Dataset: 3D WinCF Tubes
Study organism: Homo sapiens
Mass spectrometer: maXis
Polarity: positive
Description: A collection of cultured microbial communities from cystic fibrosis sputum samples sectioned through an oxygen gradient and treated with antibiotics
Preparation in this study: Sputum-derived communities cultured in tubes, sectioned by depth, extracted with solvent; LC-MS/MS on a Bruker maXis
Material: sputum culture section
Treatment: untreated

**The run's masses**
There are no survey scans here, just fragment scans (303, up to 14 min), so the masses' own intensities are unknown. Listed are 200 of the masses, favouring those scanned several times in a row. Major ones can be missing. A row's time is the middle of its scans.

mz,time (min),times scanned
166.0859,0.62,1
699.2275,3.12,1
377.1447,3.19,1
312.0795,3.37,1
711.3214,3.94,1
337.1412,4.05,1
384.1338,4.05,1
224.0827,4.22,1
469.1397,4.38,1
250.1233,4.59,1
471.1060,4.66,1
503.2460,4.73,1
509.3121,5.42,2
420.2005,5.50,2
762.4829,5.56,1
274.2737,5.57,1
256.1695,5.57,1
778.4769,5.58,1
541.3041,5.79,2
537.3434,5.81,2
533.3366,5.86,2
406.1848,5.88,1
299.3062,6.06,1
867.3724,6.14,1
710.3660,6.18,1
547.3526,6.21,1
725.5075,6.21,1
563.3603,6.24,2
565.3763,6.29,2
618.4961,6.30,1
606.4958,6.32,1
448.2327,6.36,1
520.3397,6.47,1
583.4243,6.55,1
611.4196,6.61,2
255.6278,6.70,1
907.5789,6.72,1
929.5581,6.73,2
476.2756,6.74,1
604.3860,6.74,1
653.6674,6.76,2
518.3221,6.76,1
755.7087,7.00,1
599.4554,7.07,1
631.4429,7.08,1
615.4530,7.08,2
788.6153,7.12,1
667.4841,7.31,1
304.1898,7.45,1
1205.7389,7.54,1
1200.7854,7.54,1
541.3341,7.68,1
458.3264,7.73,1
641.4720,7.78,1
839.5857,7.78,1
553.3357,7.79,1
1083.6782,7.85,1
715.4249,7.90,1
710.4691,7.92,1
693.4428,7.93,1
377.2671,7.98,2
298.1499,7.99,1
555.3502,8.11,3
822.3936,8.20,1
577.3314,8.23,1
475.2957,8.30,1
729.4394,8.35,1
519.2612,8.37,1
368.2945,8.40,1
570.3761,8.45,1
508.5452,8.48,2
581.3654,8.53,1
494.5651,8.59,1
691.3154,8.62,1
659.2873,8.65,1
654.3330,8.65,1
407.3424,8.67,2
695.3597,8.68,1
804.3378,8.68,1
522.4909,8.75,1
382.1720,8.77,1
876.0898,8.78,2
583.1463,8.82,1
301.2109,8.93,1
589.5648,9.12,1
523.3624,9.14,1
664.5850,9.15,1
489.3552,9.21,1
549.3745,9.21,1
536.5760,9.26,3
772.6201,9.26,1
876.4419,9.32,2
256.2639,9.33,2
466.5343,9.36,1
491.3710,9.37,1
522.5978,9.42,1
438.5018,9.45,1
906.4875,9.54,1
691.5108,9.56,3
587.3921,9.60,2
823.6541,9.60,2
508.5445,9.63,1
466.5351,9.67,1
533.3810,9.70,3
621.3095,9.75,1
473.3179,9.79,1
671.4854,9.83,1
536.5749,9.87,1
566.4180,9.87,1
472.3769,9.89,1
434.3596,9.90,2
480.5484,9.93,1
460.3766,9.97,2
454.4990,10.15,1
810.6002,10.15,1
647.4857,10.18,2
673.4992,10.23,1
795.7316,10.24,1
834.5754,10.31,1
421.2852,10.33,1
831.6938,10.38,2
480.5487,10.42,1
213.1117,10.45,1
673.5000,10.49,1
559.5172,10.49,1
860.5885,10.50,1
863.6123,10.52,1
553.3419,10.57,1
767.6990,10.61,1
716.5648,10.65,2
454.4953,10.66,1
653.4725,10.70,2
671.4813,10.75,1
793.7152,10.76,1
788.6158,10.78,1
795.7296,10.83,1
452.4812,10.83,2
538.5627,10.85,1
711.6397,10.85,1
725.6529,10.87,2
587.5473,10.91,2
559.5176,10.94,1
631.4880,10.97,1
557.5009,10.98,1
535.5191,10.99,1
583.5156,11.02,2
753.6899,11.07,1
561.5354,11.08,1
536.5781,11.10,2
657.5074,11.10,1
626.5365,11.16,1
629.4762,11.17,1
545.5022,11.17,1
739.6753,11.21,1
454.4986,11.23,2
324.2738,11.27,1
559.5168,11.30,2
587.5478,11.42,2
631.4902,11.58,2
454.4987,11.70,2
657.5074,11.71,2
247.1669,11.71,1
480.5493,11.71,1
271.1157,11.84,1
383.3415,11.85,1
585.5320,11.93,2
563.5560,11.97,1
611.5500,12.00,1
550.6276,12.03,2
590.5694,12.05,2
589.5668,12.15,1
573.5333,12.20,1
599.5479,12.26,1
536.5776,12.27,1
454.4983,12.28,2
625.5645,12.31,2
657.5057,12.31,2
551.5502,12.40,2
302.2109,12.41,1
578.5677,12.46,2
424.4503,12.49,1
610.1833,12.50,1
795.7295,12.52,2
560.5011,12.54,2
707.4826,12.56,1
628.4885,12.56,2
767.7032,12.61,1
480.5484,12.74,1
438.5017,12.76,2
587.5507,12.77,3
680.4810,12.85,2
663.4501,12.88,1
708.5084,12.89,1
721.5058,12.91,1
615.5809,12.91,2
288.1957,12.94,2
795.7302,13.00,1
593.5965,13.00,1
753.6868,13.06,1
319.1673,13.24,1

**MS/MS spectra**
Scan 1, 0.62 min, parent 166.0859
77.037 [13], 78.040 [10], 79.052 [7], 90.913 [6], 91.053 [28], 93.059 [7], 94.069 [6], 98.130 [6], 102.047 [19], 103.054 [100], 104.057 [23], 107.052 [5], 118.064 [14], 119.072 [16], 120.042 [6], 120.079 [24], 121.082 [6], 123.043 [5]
Tentatively Phenylalanine, NC(Cc1ccccc1)C(=O)O (C9H11NO2, [M+H]+).
Fragment ions: 91.053: C7H7+ (loss of C2H5NO2); 103.054: C8H7+ (loss of CH5NO2); 118.064: C8H8N+ (loss of CH4O2); 120.079: C8H10N+ (loss of CH2O2); 123.043: C7H7O2+ (loss of C2H5N)
Possible structures for C9H11NO2 [M+H]+ (probability): Phenylalanine, NC(Cc1ccccc1)C(=O)O, p=0.66; something else, p=0.34

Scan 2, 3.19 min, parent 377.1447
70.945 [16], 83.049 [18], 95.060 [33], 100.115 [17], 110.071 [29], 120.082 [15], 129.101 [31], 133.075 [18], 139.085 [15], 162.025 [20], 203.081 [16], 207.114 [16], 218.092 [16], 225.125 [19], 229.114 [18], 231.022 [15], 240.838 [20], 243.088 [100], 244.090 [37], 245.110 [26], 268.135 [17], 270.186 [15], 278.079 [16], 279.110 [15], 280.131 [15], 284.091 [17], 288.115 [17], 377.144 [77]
Tentatively Riboflavin, Cc1cc2nc3c(=O)[nH]c(=O)nc-3n(CC(O)C(O)C(O)CO)c2cc1C (C17H20N4O6, [M+H]+).
Fragment ions: 83.049: C5H7O+; 95.060: C5H7N2+; 110.071: C5H8N3+; 129.101: C6H13N2O+; 133.075: C8H9N2+; 139.085: C7H11N2O+; 203.081: C11H11N2O2+; 218.092: C11H12N3O2+; 284.091: C16H14NO4+ (loss of CH7N3O2); 377.144: precursor
Possible structures for C17H20N4O6 [M+H]+ (probability): Riboflavin, Cc1cc2nc3c(=O)[nH]c(=O)nc-3n(CC(O)C(O)C(O)CO)c2cc1C, p=0.57; something else, p=0.43

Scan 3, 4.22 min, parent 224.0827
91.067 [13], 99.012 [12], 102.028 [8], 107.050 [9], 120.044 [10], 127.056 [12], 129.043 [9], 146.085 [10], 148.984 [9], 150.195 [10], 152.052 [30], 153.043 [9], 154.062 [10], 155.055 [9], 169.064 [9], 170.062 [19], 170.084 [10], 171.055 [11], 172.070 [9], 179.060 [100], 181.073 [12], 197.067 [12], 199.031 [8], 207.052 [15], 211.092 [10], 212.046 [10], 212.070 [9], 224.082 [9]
Tentatively phenazine-1-carboxamide, NC(=O)c1cccc2nc3ccccc3nc12 or a related isomer (C13H9N3O, [M+H]+). Some main peaks are unassigned, so the spectrum may be mixed.

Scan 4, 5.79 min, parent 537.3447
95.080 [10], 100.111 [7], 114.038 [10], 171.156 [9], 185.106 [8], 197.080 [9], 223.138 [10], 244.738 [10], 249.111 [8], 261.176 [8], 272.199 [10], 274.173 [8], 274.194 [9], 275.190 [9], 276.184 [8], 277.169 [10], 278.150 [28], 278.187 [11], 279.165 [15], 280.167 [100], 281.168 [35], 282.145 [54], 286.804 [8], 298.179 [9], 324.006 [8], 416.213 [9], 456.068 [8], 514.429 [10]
Tentatively 2-n-octyl-4-hydroxyquinoline, CCCCCCCCc1cc(=O)c2ccccc2[nH]1 (C17H23NO, [2M+Na]+). Likely class: Quinolines and derivatives. Another ion of the same compound would help confirm this.
Fragment ions: 100.111: C6H14N+; 278.150: C17H21NNaO+; 282.145: C16H21NNaO2+

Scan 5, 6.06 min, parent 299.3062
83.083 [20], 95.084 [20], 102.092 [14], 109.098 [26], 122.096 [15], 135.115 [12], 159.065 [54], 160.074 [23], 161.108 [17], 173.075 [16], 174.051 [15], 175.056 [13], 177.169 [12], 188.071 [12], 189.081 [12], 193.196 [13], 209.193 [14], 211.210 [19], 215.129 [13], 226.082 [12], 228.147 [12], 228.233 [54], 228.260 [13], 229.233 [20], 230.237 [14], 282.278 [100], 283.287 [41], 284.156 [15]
Tentatively N-(4-aminobutyl)tetradecanamide, CCCCCCCCCCCCCC(=O)NCCCCN or a related isomer (C18H38N2O, [M+H]+). Some main peaks are unassigned, so the spectrum may be mixed.

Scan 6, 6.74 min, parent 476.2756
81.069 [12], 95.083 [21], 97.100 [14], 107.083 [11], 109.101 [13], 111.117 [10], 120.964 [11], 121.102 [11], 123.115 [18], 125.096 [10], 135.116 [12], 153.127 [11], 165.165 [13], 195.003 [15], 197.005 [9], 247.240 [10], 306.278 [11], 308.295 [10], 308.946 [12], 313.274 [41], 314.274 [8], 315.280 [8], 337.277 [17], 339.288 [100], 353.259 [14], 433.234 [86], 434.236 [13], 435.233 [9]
Tentatively the lipid LPE 16:0 (C21H44NO7P, [M+Na]+).
Fragment ions: 81.069: C6H9+; 97.100: C7H13+; 109.101: C8H13+; 111.117: C8H15+; 121.102: C9H13+; 125.096: C8H13O+; 135.116: C10H15+; 153.127: C10H17O+; 195.003: C3H9NaO6P+; 308.295: C20H38NO+; 313.274: C19H37O3+; 339.288: C19H40NaO3+; 433.234: C19H39NaO7P+ (loss of C2H5N)

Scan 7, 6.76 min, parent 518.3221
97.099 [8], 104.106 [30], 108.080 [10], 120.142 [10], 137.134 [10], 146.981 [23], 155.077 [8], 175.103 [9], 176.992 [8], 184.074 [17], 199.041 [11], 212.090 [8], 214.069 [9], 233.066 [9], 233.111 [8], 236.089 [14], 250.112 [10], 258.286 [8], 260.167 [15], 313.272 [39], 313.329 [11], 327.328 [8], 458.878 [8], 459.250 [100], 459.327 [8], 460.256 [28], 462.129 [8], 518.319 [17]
Likely the lipid LPC 16:0 (C24H50NO7P, [M+Na]+).
Fragment ions: 104.106: C5H14NO+; 108.080: C7H10N+; 146.981: C2H5NaO4P+; 176.992: C3H7NaO5P+; 313.272: C19H37O3+; 459.250: C21H41NaO7P+ (loss of C3H9N); 518.319: precursor

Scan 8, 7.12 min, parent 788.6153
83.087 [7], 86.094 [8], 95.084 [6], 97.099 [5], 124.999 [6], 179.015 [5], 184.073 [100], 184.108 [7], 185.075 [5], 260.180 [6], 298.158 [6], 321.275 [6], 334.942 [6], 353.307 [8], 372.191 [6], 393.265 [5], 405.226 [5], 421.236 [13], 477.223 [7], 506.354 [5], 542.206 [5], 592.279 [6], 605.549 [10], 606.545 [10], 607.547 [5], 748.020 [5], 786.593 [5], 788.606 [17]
Fragments are those of a phosphatidylcholine. Mass fits PC 36:1, C44H86NO8P, as [M+H]+.
Fragment ions: 83.087: C6H11+; 95.084: C7H11+; 124.999: C2H6O4P+; 184.073: C5H15NO4P+; 184.108: C6H19NO3P+; 506.354: C26H53NO6P+; 605.549: C39H73O4+; 606.545: C38H72NO4+; 607.547: C42H71O2+; 788.606: precursor

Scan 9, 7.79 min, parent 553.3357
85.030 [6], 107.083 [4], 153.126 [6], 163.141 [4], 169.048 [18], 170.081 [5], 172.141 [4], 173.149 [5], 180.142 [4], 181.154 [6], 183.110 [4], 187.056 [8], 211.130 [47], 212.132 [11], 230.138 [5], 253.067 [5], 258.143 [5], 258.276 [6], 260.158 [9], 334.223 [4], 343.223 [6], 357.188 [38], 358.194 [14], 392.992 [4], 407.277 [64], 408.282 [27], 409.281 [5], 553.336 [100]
C28H50NaO9+; most likely C28H50O9 as [M+Na]+. No structure assigned. Likely class: Fatty Acyls.
Fragment ions: 153.126: C10H17O+; 181.154: C10H22NaO+; 187.056: C6H12NaO5+; 211.130: C10H20NaO3+; 253.067: C10H14NaO6+; 343.223: C20H32NaO3+; 553.336: precursor
Possible structures for C28H50O9 [M+Na]+ (probability): CCCCCCC=CCC(CC(=O)OC(CCCCCCC)CC(=O)O)OC1OC(C)C(O)C(O)C1O, p=0.12; CCCCCCCC=CC(CC(=O)O)OC(=O)CC(CCCCCCC)OC1OC(C)C(O)C(O)C1O (in silico), p=0.11; something else, p=0.77

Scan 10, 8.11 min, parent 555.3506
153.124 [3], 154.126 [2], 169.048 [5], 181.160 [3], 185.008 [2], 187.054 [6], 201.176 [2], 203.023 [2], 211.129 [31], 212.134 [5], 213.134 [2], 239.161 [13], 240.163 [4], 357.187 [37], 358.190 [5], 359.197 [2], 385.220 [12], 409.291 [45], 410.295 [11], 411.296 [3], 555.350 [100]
Tentatively CCCCCCCCCC(CC(=O)O)OC(=O)CC(CCCCCCC)OC1OC(C)C(O)C(O)C1O or a related isomer (C28H52O9, [M+Na]+). Likely class: Fatty Acyls.
Fragment ions: 153.124: C8H18NaO+; 185.008: C7H5O6+; 211.129: C10H20NaO3+; 409.291: C22H42NaO5+; 555.350: precursor
Possible structures for C28H52O9 [M+Na]+ (probability): CCCCCCCCCC(CC(=O)O)OC(=O)CC(CCCCCCC)OC1OC(C)C(O)C(O)C1O, p=0.40; CCCCCCCCCC(CC(=O)OC(CCCCCCC)CC(=O)O)OC1OC(C)C(O)C(O)C1O, p=0.15; something else, p=0.45

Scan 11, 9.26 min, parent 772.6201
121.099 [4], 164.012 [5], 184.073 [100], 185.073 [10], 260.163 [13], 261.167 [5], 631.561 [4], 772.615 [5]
ether phosphatidylcholine; PC O-36:2; C44H86NO7P; [M+H]+.
Fragment ions: 184.073: C5H15NO4P+; 260.163: C16H22NO2+; 772.615: precursor

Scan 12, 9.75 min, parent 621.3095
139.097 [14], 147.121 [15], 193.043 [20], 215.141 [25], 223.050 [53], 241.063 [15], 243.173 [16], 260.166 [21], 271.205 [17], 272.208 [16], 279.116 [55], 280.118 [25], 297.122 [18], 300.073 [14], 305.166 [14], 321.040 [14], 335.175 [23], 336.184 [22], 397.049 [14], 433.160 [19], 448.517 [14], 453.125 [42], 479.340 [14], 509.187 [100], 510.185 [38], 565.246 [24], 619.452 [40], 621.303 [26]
C33H51O7P2+; most likely C33H50O7P2 as [M+H]+. No structure assigned. This scan alone may not settle the call.
Fragment ions: 215.141: C15H19O+; 243.173: C17H23O+; 271.205: C19H27O+; 297.122: C15H22O4P+; 453.125: C21H27O7P2+; 509.187: C25H35O7P2+; 565.246: C29H43O7P2+ (loss of C4H8); 621.303: precursor
Possible structures for C33H50O7P2 [M+H]+ (probability): CC(C)(C)c1ccc(OP2OCC3(CO2)COP(=O)(Oc2ccc(C(C)(C)C)cc2C(C)(C)C)OC3)c(C(C)(C)C)c1, p=0.40; something else, p=0.60

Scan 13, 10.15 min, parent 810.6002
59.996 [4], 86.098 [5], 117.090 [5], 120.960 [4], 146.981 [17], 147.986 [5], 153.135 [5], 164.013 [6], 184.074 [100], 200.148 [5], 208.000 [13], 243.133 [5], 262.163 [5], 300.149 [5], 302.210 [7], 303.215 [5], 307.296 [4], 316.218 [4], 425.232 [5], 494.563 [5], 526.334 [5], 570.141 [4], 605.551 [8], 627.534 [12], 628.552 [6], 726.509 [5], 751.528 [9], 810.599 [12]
C46H85NO8P+; most likely C46H84NO8P as [M+H]+. No structure assigned. Likely class: Glycerophospholipids.
Fragment ions: 117.090: C6H13O2+; 208.000: C5H7NO6P+; 243.133: C9H24O5P+; 262.163: C12H24NO5+; 302.210: C19H28NO2+; 303.215: C16H31O5+; 307.296: C21H39O+; 494.563: C34H72N+; 605.551: C39H73O4+; 627.534: C41H71O4+; 726.509: C40H73NO8P+ (loss of C6H12); 751.528: C43H76O8P+ (loss of C3H9N); 810.599: precursor

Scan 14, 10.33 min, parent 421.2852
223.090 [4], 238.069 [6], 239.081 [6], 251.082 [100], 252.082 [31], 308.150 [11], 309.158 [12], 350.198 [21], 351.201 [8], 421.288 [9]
C27H37N2O2+; most likely C27H36N2O2 as [M+H]+. No structure assigned. Likely class: Anthracenes.
Fragment ions: 239.081: C14H11N2O2+; 251.082: C15H11N2O2+; 309.158: C19H21N2O2+; 421.288: precursor
Possible structures for C27H36N2O2 [M+H]+ (probability): 1-(2-ethylhexylamino)-4-(pentylamino)anthracene-9,10-dione, CCCCCNc1ccc(NCC(CC)CCCC)c2c1C(=O)c1ccccc1C2=O, p=0.10; CCCCCCCCNc1ccc(NCCCCC)c2c1C(=O)c1ccccc1C2=O (in silico), p=0.09; CCCCC(CC)CNc1ccc(NCCC(C)C)c2c1C(=O)c1ccccc1C2=O, p=0.09; something else, p=0.72

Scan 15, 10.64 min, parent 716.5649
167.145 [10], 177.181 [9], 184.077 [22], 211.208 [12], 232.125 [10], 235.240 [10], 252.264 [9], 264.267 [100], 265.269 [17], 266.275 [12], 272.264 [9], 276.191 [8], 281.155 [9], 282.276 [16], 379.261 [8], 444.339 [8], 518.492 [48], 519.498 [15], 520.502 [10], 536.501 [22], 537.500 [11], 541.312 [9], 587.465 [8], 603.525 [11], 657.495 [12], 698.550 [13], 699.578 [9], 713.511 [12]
C40H78NO9+; most likely C40H77NO9 as [M+H]+. No structure assigned.
Fragment ions: 235.240: C17H31+; 264.267: C18H34N+; 379.261: C26H35O2+; 518.492: C34H64NO2+; 536.501: C34H66NO3+; 537.500: C38H65O+; 587.465: C37H63O5+; 657.495: C37H69O9+ (loss of C3H9N); 698.550: C40H76NO8+ (loss of H2O)

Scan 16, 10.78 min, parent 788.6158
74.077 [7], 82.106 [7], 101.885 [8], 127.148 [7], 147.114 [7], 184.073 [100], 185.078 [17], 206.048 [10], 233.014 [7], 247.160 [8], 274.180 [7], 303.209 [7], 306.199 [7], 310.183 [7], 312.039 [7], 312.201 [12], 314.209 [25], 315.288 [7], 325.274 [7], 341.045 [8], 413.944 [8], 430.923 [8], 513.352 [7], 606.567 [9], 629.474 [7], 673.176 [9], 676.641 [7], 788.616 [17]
PC 36:1, C44H86NO8P, [M+H]+; phosphatidylcholine by its class-specific fragments.
Fragment ions: 127.148: C9H19+; 184.073: C5H15NO4P+; 274.180: C17H24NO2+; 315.288: C19H39O3+; 325.274: C20H37O3+; 513.352: C25H54O8P+; 788.616: precursor

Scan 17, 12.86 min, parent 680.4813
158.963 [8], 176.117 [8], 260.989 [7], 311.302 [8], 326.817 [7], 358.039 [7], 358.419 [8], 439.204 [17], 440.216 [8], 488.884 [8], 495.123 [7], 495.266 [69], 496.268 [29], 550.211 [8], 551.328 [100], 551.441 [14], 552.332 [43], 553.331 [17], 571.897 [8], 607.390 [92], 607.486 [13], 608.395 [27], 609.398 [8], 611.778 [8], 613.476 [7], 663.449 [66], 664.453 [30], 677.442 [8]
Likely Tris(2,4-di-tert-butylphenyl)phosphate, CC(C)(C)c1ccc(OP(=O)(Oc2ccc(C(C)(C)C)cc2C(C)(C)C)Oc2ccc(C(C)(C)C)cc2C(C)(C)C)c(C(C)(C)C)c1 (C42H63O4P, [M+NH4]+). Likely class: Organic phosphoric acids and derivatives.
Fragment ions: 439.204: C26H32O4P+; 495.266: C30H40O4P+; 551.328: C34H48O4P+; 607.390: C38H56O4P+ (loss of C4H11N); 613.476: C39H66O3P+ (loss of C3HNO); 663.449: C42H64O4P+ (loss of NH3)
Possible structures for C42H63O4P [M+NH4]+ (probability): Tris(2,4-di-tert-butylphenyl)phosphate, CC(C)(C)c1ccc(OP(=O)(Oc2ccc(C(C)(C)C)cc2C(C)(C)C)Oc2ccc(C(C)(C)C)cc2C(C)(C)C)c(C(C)(C)C)c1, p=0.79; something else, p=0.21

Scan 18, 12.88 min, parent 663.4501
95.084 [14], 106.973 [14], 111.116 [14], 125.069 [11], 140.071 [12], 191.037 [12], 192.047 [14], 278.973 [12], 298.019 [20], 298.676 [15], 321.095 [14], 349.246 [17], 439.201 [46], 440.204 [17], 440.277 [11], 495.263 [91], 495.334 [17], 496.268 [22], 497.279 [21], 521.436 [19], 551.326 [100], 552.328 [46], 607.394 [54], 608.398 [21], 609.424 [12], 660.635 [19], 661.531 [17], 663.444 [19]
Comes out with scan 17, and the two masses fit one molecule, C42H63O4P, as [M+NH4]+ there and [M+H]+ here. Tentatively Tris(2,4-di-tert-butylphenyl)phosphate, CC(C)(C)c1ccc(OP(=O)(Oc2ccc(C(C)(C)C)cc2C(C)(C)C)Oc2ccc(C(C)(C)C)cc2C(C)(C)C)c(C(C)(C)C)c1 (C42H63O4P, [M+H]+).

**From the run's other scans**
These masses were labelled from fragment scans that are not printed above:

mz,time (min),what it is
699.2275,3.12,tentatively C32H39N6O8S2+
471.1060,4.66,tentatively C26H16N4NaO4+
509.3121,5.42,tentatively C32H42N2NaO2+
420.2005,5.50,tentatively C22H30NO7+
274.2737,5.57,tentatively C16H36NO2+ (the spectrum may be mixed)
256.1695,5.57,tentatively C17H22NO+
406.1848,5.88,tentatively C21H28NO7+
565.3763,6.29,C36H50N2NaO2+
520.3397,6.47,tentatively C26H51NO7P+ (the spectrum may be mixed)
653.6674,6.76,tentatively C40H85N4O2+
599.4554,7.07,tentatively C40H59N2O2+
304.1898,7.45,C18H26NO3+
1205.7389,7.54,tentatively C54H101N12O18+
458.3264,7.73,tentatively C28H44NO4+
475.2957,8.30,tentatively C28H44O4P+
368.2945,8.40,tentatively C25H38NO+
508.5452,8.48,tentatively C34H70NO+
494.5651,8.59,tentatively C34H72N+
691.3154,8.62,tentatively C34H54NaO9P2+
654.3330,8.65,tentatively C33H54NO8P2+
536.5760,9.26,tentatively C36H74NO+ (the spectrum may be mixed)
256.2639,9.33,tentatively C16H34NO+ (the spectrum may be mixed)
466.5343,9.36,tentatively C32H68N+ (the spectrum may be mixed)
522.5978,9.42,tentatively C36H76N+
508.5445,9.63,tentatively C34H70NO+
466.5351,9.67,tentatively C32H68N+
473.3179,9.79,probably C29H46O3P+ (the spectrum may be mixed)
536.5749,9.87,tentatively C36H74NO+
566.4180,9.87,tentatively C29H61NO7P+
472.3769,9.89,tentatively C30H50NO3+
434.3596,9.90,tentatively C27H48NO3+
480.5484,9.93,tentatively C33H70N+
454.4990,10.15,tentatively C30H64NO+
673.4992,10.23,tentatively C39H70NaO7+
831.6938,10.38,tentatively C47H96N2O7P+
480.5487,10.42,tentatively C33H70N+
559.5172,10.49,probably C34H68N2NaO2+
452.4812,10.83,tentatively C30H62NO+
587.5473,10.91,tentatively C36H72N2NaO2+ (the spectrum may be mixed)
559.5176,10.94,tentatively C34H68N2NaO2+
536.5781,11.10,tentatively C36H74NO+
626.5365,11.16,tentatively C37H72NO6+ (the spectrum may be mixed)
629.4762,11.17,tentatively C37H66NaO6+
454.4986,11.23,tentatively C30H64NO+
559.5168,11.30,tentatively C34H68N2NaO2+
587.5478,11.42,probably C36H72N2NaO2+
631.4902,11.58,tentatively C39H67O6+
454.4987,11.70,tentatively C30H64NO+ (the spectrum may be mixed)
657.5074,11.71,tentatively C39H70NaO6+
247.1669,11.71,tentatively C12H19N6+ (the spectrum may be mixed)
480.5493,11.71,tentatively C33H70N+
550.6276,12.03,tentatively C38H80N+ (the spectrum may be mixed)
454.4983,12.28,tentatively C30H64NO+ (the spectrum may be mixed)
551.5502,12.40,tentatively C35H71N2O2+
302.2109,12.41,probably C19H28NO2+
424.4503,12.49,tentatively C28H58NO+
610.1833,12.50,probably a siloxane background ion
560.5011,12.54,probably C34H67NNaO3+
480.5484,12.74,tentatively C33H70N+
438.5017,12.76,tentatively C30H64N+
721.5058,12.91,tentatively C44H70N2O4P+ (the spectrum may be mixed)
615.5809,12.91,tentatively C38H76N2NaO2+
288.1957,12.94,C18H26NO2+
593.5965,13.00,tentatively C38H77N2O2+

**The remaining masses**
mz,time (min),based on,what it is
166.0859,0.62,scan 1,"tentatively Phenylalanine, C9H11NO2 [M+H]+"
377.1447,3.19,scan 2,"tentatively Riboflavin, C17H20N4O6 [M+H]+"
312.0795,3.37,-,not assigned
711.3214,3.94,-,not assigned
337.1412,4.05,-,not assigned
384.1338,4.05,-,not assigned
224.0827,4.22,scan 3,"tentatively phenazine-1-carboxamide or an isomer, C13H9N3O [M+H]+ (the spectrum may be mixed)"
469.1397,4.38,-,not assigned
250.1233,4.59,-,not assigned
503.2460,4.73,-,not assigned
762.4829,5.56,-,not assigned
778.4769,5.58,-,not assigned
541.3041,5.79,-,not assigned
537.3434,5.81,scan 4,"tentatively 2-n-octyl-4-hydroxyquinoline, C17H23NO [2M+Na]+"
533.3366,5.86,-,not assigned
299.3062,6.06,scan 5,"tentatively N-(4-aminobutyl)tetradecanamide or an isomer, C18H38N2O [M+H]+ (the spectrum may be mixed)"
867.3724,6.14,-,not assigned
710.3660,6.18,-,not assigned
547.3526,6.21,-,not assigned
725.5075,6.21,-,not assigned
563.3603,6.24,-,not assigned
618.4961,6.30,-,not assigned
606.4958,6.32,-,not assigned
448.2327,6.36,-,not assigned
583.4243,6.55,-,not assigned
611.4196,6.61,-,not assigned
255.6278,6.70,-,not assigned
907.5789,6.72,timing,probably [2M+H]+ of the molecule that gives 476.2756 (tentatively LPE 16:0)
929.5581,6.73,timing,probably [2M+Na]+ of the molecule that gives 476.2756 (tentatively LPE 16:0)
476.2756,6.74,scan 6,"tentatively LPE 16:0, C21H44NO7P [M+Na]+"
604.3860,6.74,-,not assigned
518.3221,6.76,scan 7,"likely LPC 16:0, C24H50NO7P [M+Na]+"
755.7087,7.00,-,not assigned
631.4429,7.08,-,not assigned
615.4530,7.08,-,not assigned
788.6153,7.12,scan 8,"PC 36:1, C44H86NO8P [M+H]+"
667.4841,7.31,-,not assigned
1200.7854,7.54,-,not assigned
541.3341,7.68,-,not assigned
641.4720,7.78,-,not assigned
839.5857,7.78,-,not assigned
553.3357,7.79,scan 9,probably C28H50O9 [M+Na]+
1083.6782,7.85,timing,probably [2M+Na]+ of the molecule that gives 553.3357 (C28H50O9)
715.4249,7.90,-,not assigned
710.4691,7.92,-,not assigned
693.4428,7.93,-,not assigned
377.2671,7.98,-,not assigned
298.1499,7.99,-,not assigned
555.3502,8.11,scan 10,"tentatively CCCCCCCCCC(CC(=O)O)OC(=O)CC(CCCCCCC)OC1OC(C)C(O)C(O)C1O or an isomer, C28H52O9 [M+Na]+"
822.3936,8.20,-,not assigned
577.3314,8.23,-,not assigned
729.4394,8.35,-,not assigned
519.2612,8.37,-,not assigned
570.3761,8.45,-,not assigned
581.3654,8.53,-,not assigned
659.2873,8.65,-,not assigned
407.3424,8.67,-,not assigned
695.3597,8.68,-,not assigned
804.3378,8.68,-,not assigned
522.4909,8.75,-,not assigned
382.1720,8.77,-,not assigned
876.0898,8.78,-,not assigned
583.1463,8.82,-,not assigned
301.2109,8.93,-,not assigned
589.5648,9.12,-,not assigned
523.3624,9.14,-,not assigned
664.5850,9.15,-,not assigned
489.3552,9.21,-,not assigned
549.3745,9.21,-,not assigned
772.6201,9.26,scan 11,"PC O-36:2, C44H86NO7P [M+H]+"
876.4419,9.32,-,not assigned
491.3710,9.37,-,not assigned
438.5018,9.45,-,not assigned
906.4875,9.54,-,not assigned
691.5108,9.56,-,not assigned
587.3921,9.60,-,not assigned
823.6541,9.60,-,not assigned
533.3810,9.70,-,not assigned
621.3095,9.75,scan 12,probably C33H50O7P2 [M+H]+
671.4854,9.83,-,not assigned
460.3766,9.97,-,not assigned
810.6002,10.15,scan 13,probably C46H84NO8P [M+H]+
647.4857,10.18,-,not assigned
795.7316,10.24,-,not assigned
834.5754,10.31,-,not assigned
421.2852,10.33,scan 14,probably C27H36N2O2 [M+H]+
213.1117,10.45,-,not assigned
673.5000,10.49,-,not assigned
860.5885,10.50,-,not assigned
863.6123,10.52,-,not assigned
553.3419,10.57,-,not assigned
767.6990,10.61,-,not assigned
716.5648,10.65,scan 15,probably C40H77NO9 [M+H]+
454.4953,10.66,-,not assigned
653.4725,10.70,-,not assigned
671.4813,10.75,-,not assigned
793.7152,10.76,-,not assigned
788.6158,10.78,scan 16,"PC 36:1, C44H86NO8P [M+H]+"
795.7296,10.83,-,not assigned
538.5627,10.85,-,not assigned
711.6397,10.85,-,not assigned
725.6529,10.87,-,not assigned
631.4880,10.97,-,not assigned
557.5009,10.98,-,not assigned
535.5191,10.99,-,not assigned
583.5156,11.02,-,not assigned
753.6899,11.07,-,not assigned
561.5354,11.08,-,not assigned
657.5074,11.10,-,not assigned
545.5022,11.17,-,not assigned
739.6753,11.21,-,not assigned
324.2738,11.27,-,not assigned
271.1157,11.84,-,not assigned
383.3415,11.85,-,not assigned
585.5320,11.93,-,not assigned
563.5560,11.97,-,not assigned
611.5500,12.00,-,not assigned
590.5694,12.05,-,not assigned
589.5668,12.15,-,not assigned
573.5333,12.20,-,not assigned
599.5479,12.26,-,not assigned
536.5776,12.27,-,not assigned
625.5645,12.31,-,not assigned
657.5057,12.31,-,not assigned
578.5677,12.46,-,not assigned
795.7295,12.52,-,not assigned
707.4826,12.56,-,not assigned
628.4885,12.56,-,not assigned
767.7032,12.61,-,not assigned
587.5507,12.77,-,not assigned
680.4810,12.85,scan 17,"likely Tris(2,4-di-tert-butylphenyl)phosphate, C42H63O4P [M+NH4]+, usually a lab contaminant"
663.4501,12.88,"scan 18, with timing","probably [M+H]+ of the molecule that gives 680.4810 (likely Tris(2,4-di-tert-butylphenyl)phosphate), usually a lab contaminant"
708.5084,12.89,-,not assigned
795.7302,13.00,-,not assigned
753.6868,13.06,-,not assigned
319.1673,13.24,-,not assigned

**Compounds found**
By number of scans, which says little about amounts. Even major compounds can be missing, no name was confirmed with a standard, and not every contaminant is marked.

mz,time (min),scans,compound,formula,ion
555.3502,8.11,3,tentatively CCCCCCCCCC(CC(=O)O)OC(=O)CC(CCCCCCC)OC1OC(C)C(O)C(O)C1O or an isomer,C28H52O9,[M+Na]+
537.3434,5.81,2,tentatively 2-n-octyl-4-hydroxyquinoline,C17H23NO,[2M+Na]+
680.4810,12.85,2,"likely Tris(2,4-di-tert-butylphenyl)phosphate, usually a lab contaminant",C42H63O4P,[M+NH4]+
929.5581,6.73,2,tentatively LPE 16:0,C21H44NO7P,probably [2M+Na]+
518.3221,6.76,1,likely LPC 16:0,C24H50NO7P,[M+Na]+
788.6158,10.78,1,PC 36:1,C44H86NO8P,[M+H]+
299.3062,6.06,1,tentatively N-(4-aminobutyl)tetradecanamide or an isomer (the spectrum may be mixed),C18H38N2O,[M+H]+
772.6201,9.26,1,PC O-36:2,C44H86NO7P,[M+H]+
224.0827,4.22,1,tentatively phenazine-1-carboxamide or an isomer (the spectrum may be mixed),C13H9N3O,[M+H]+
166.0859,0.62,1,tentatively Phenylalanine,C9H11NO2,[M+H]+
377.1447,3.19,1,tentatively Riboflavin,C17H20N4O6,[M+H]+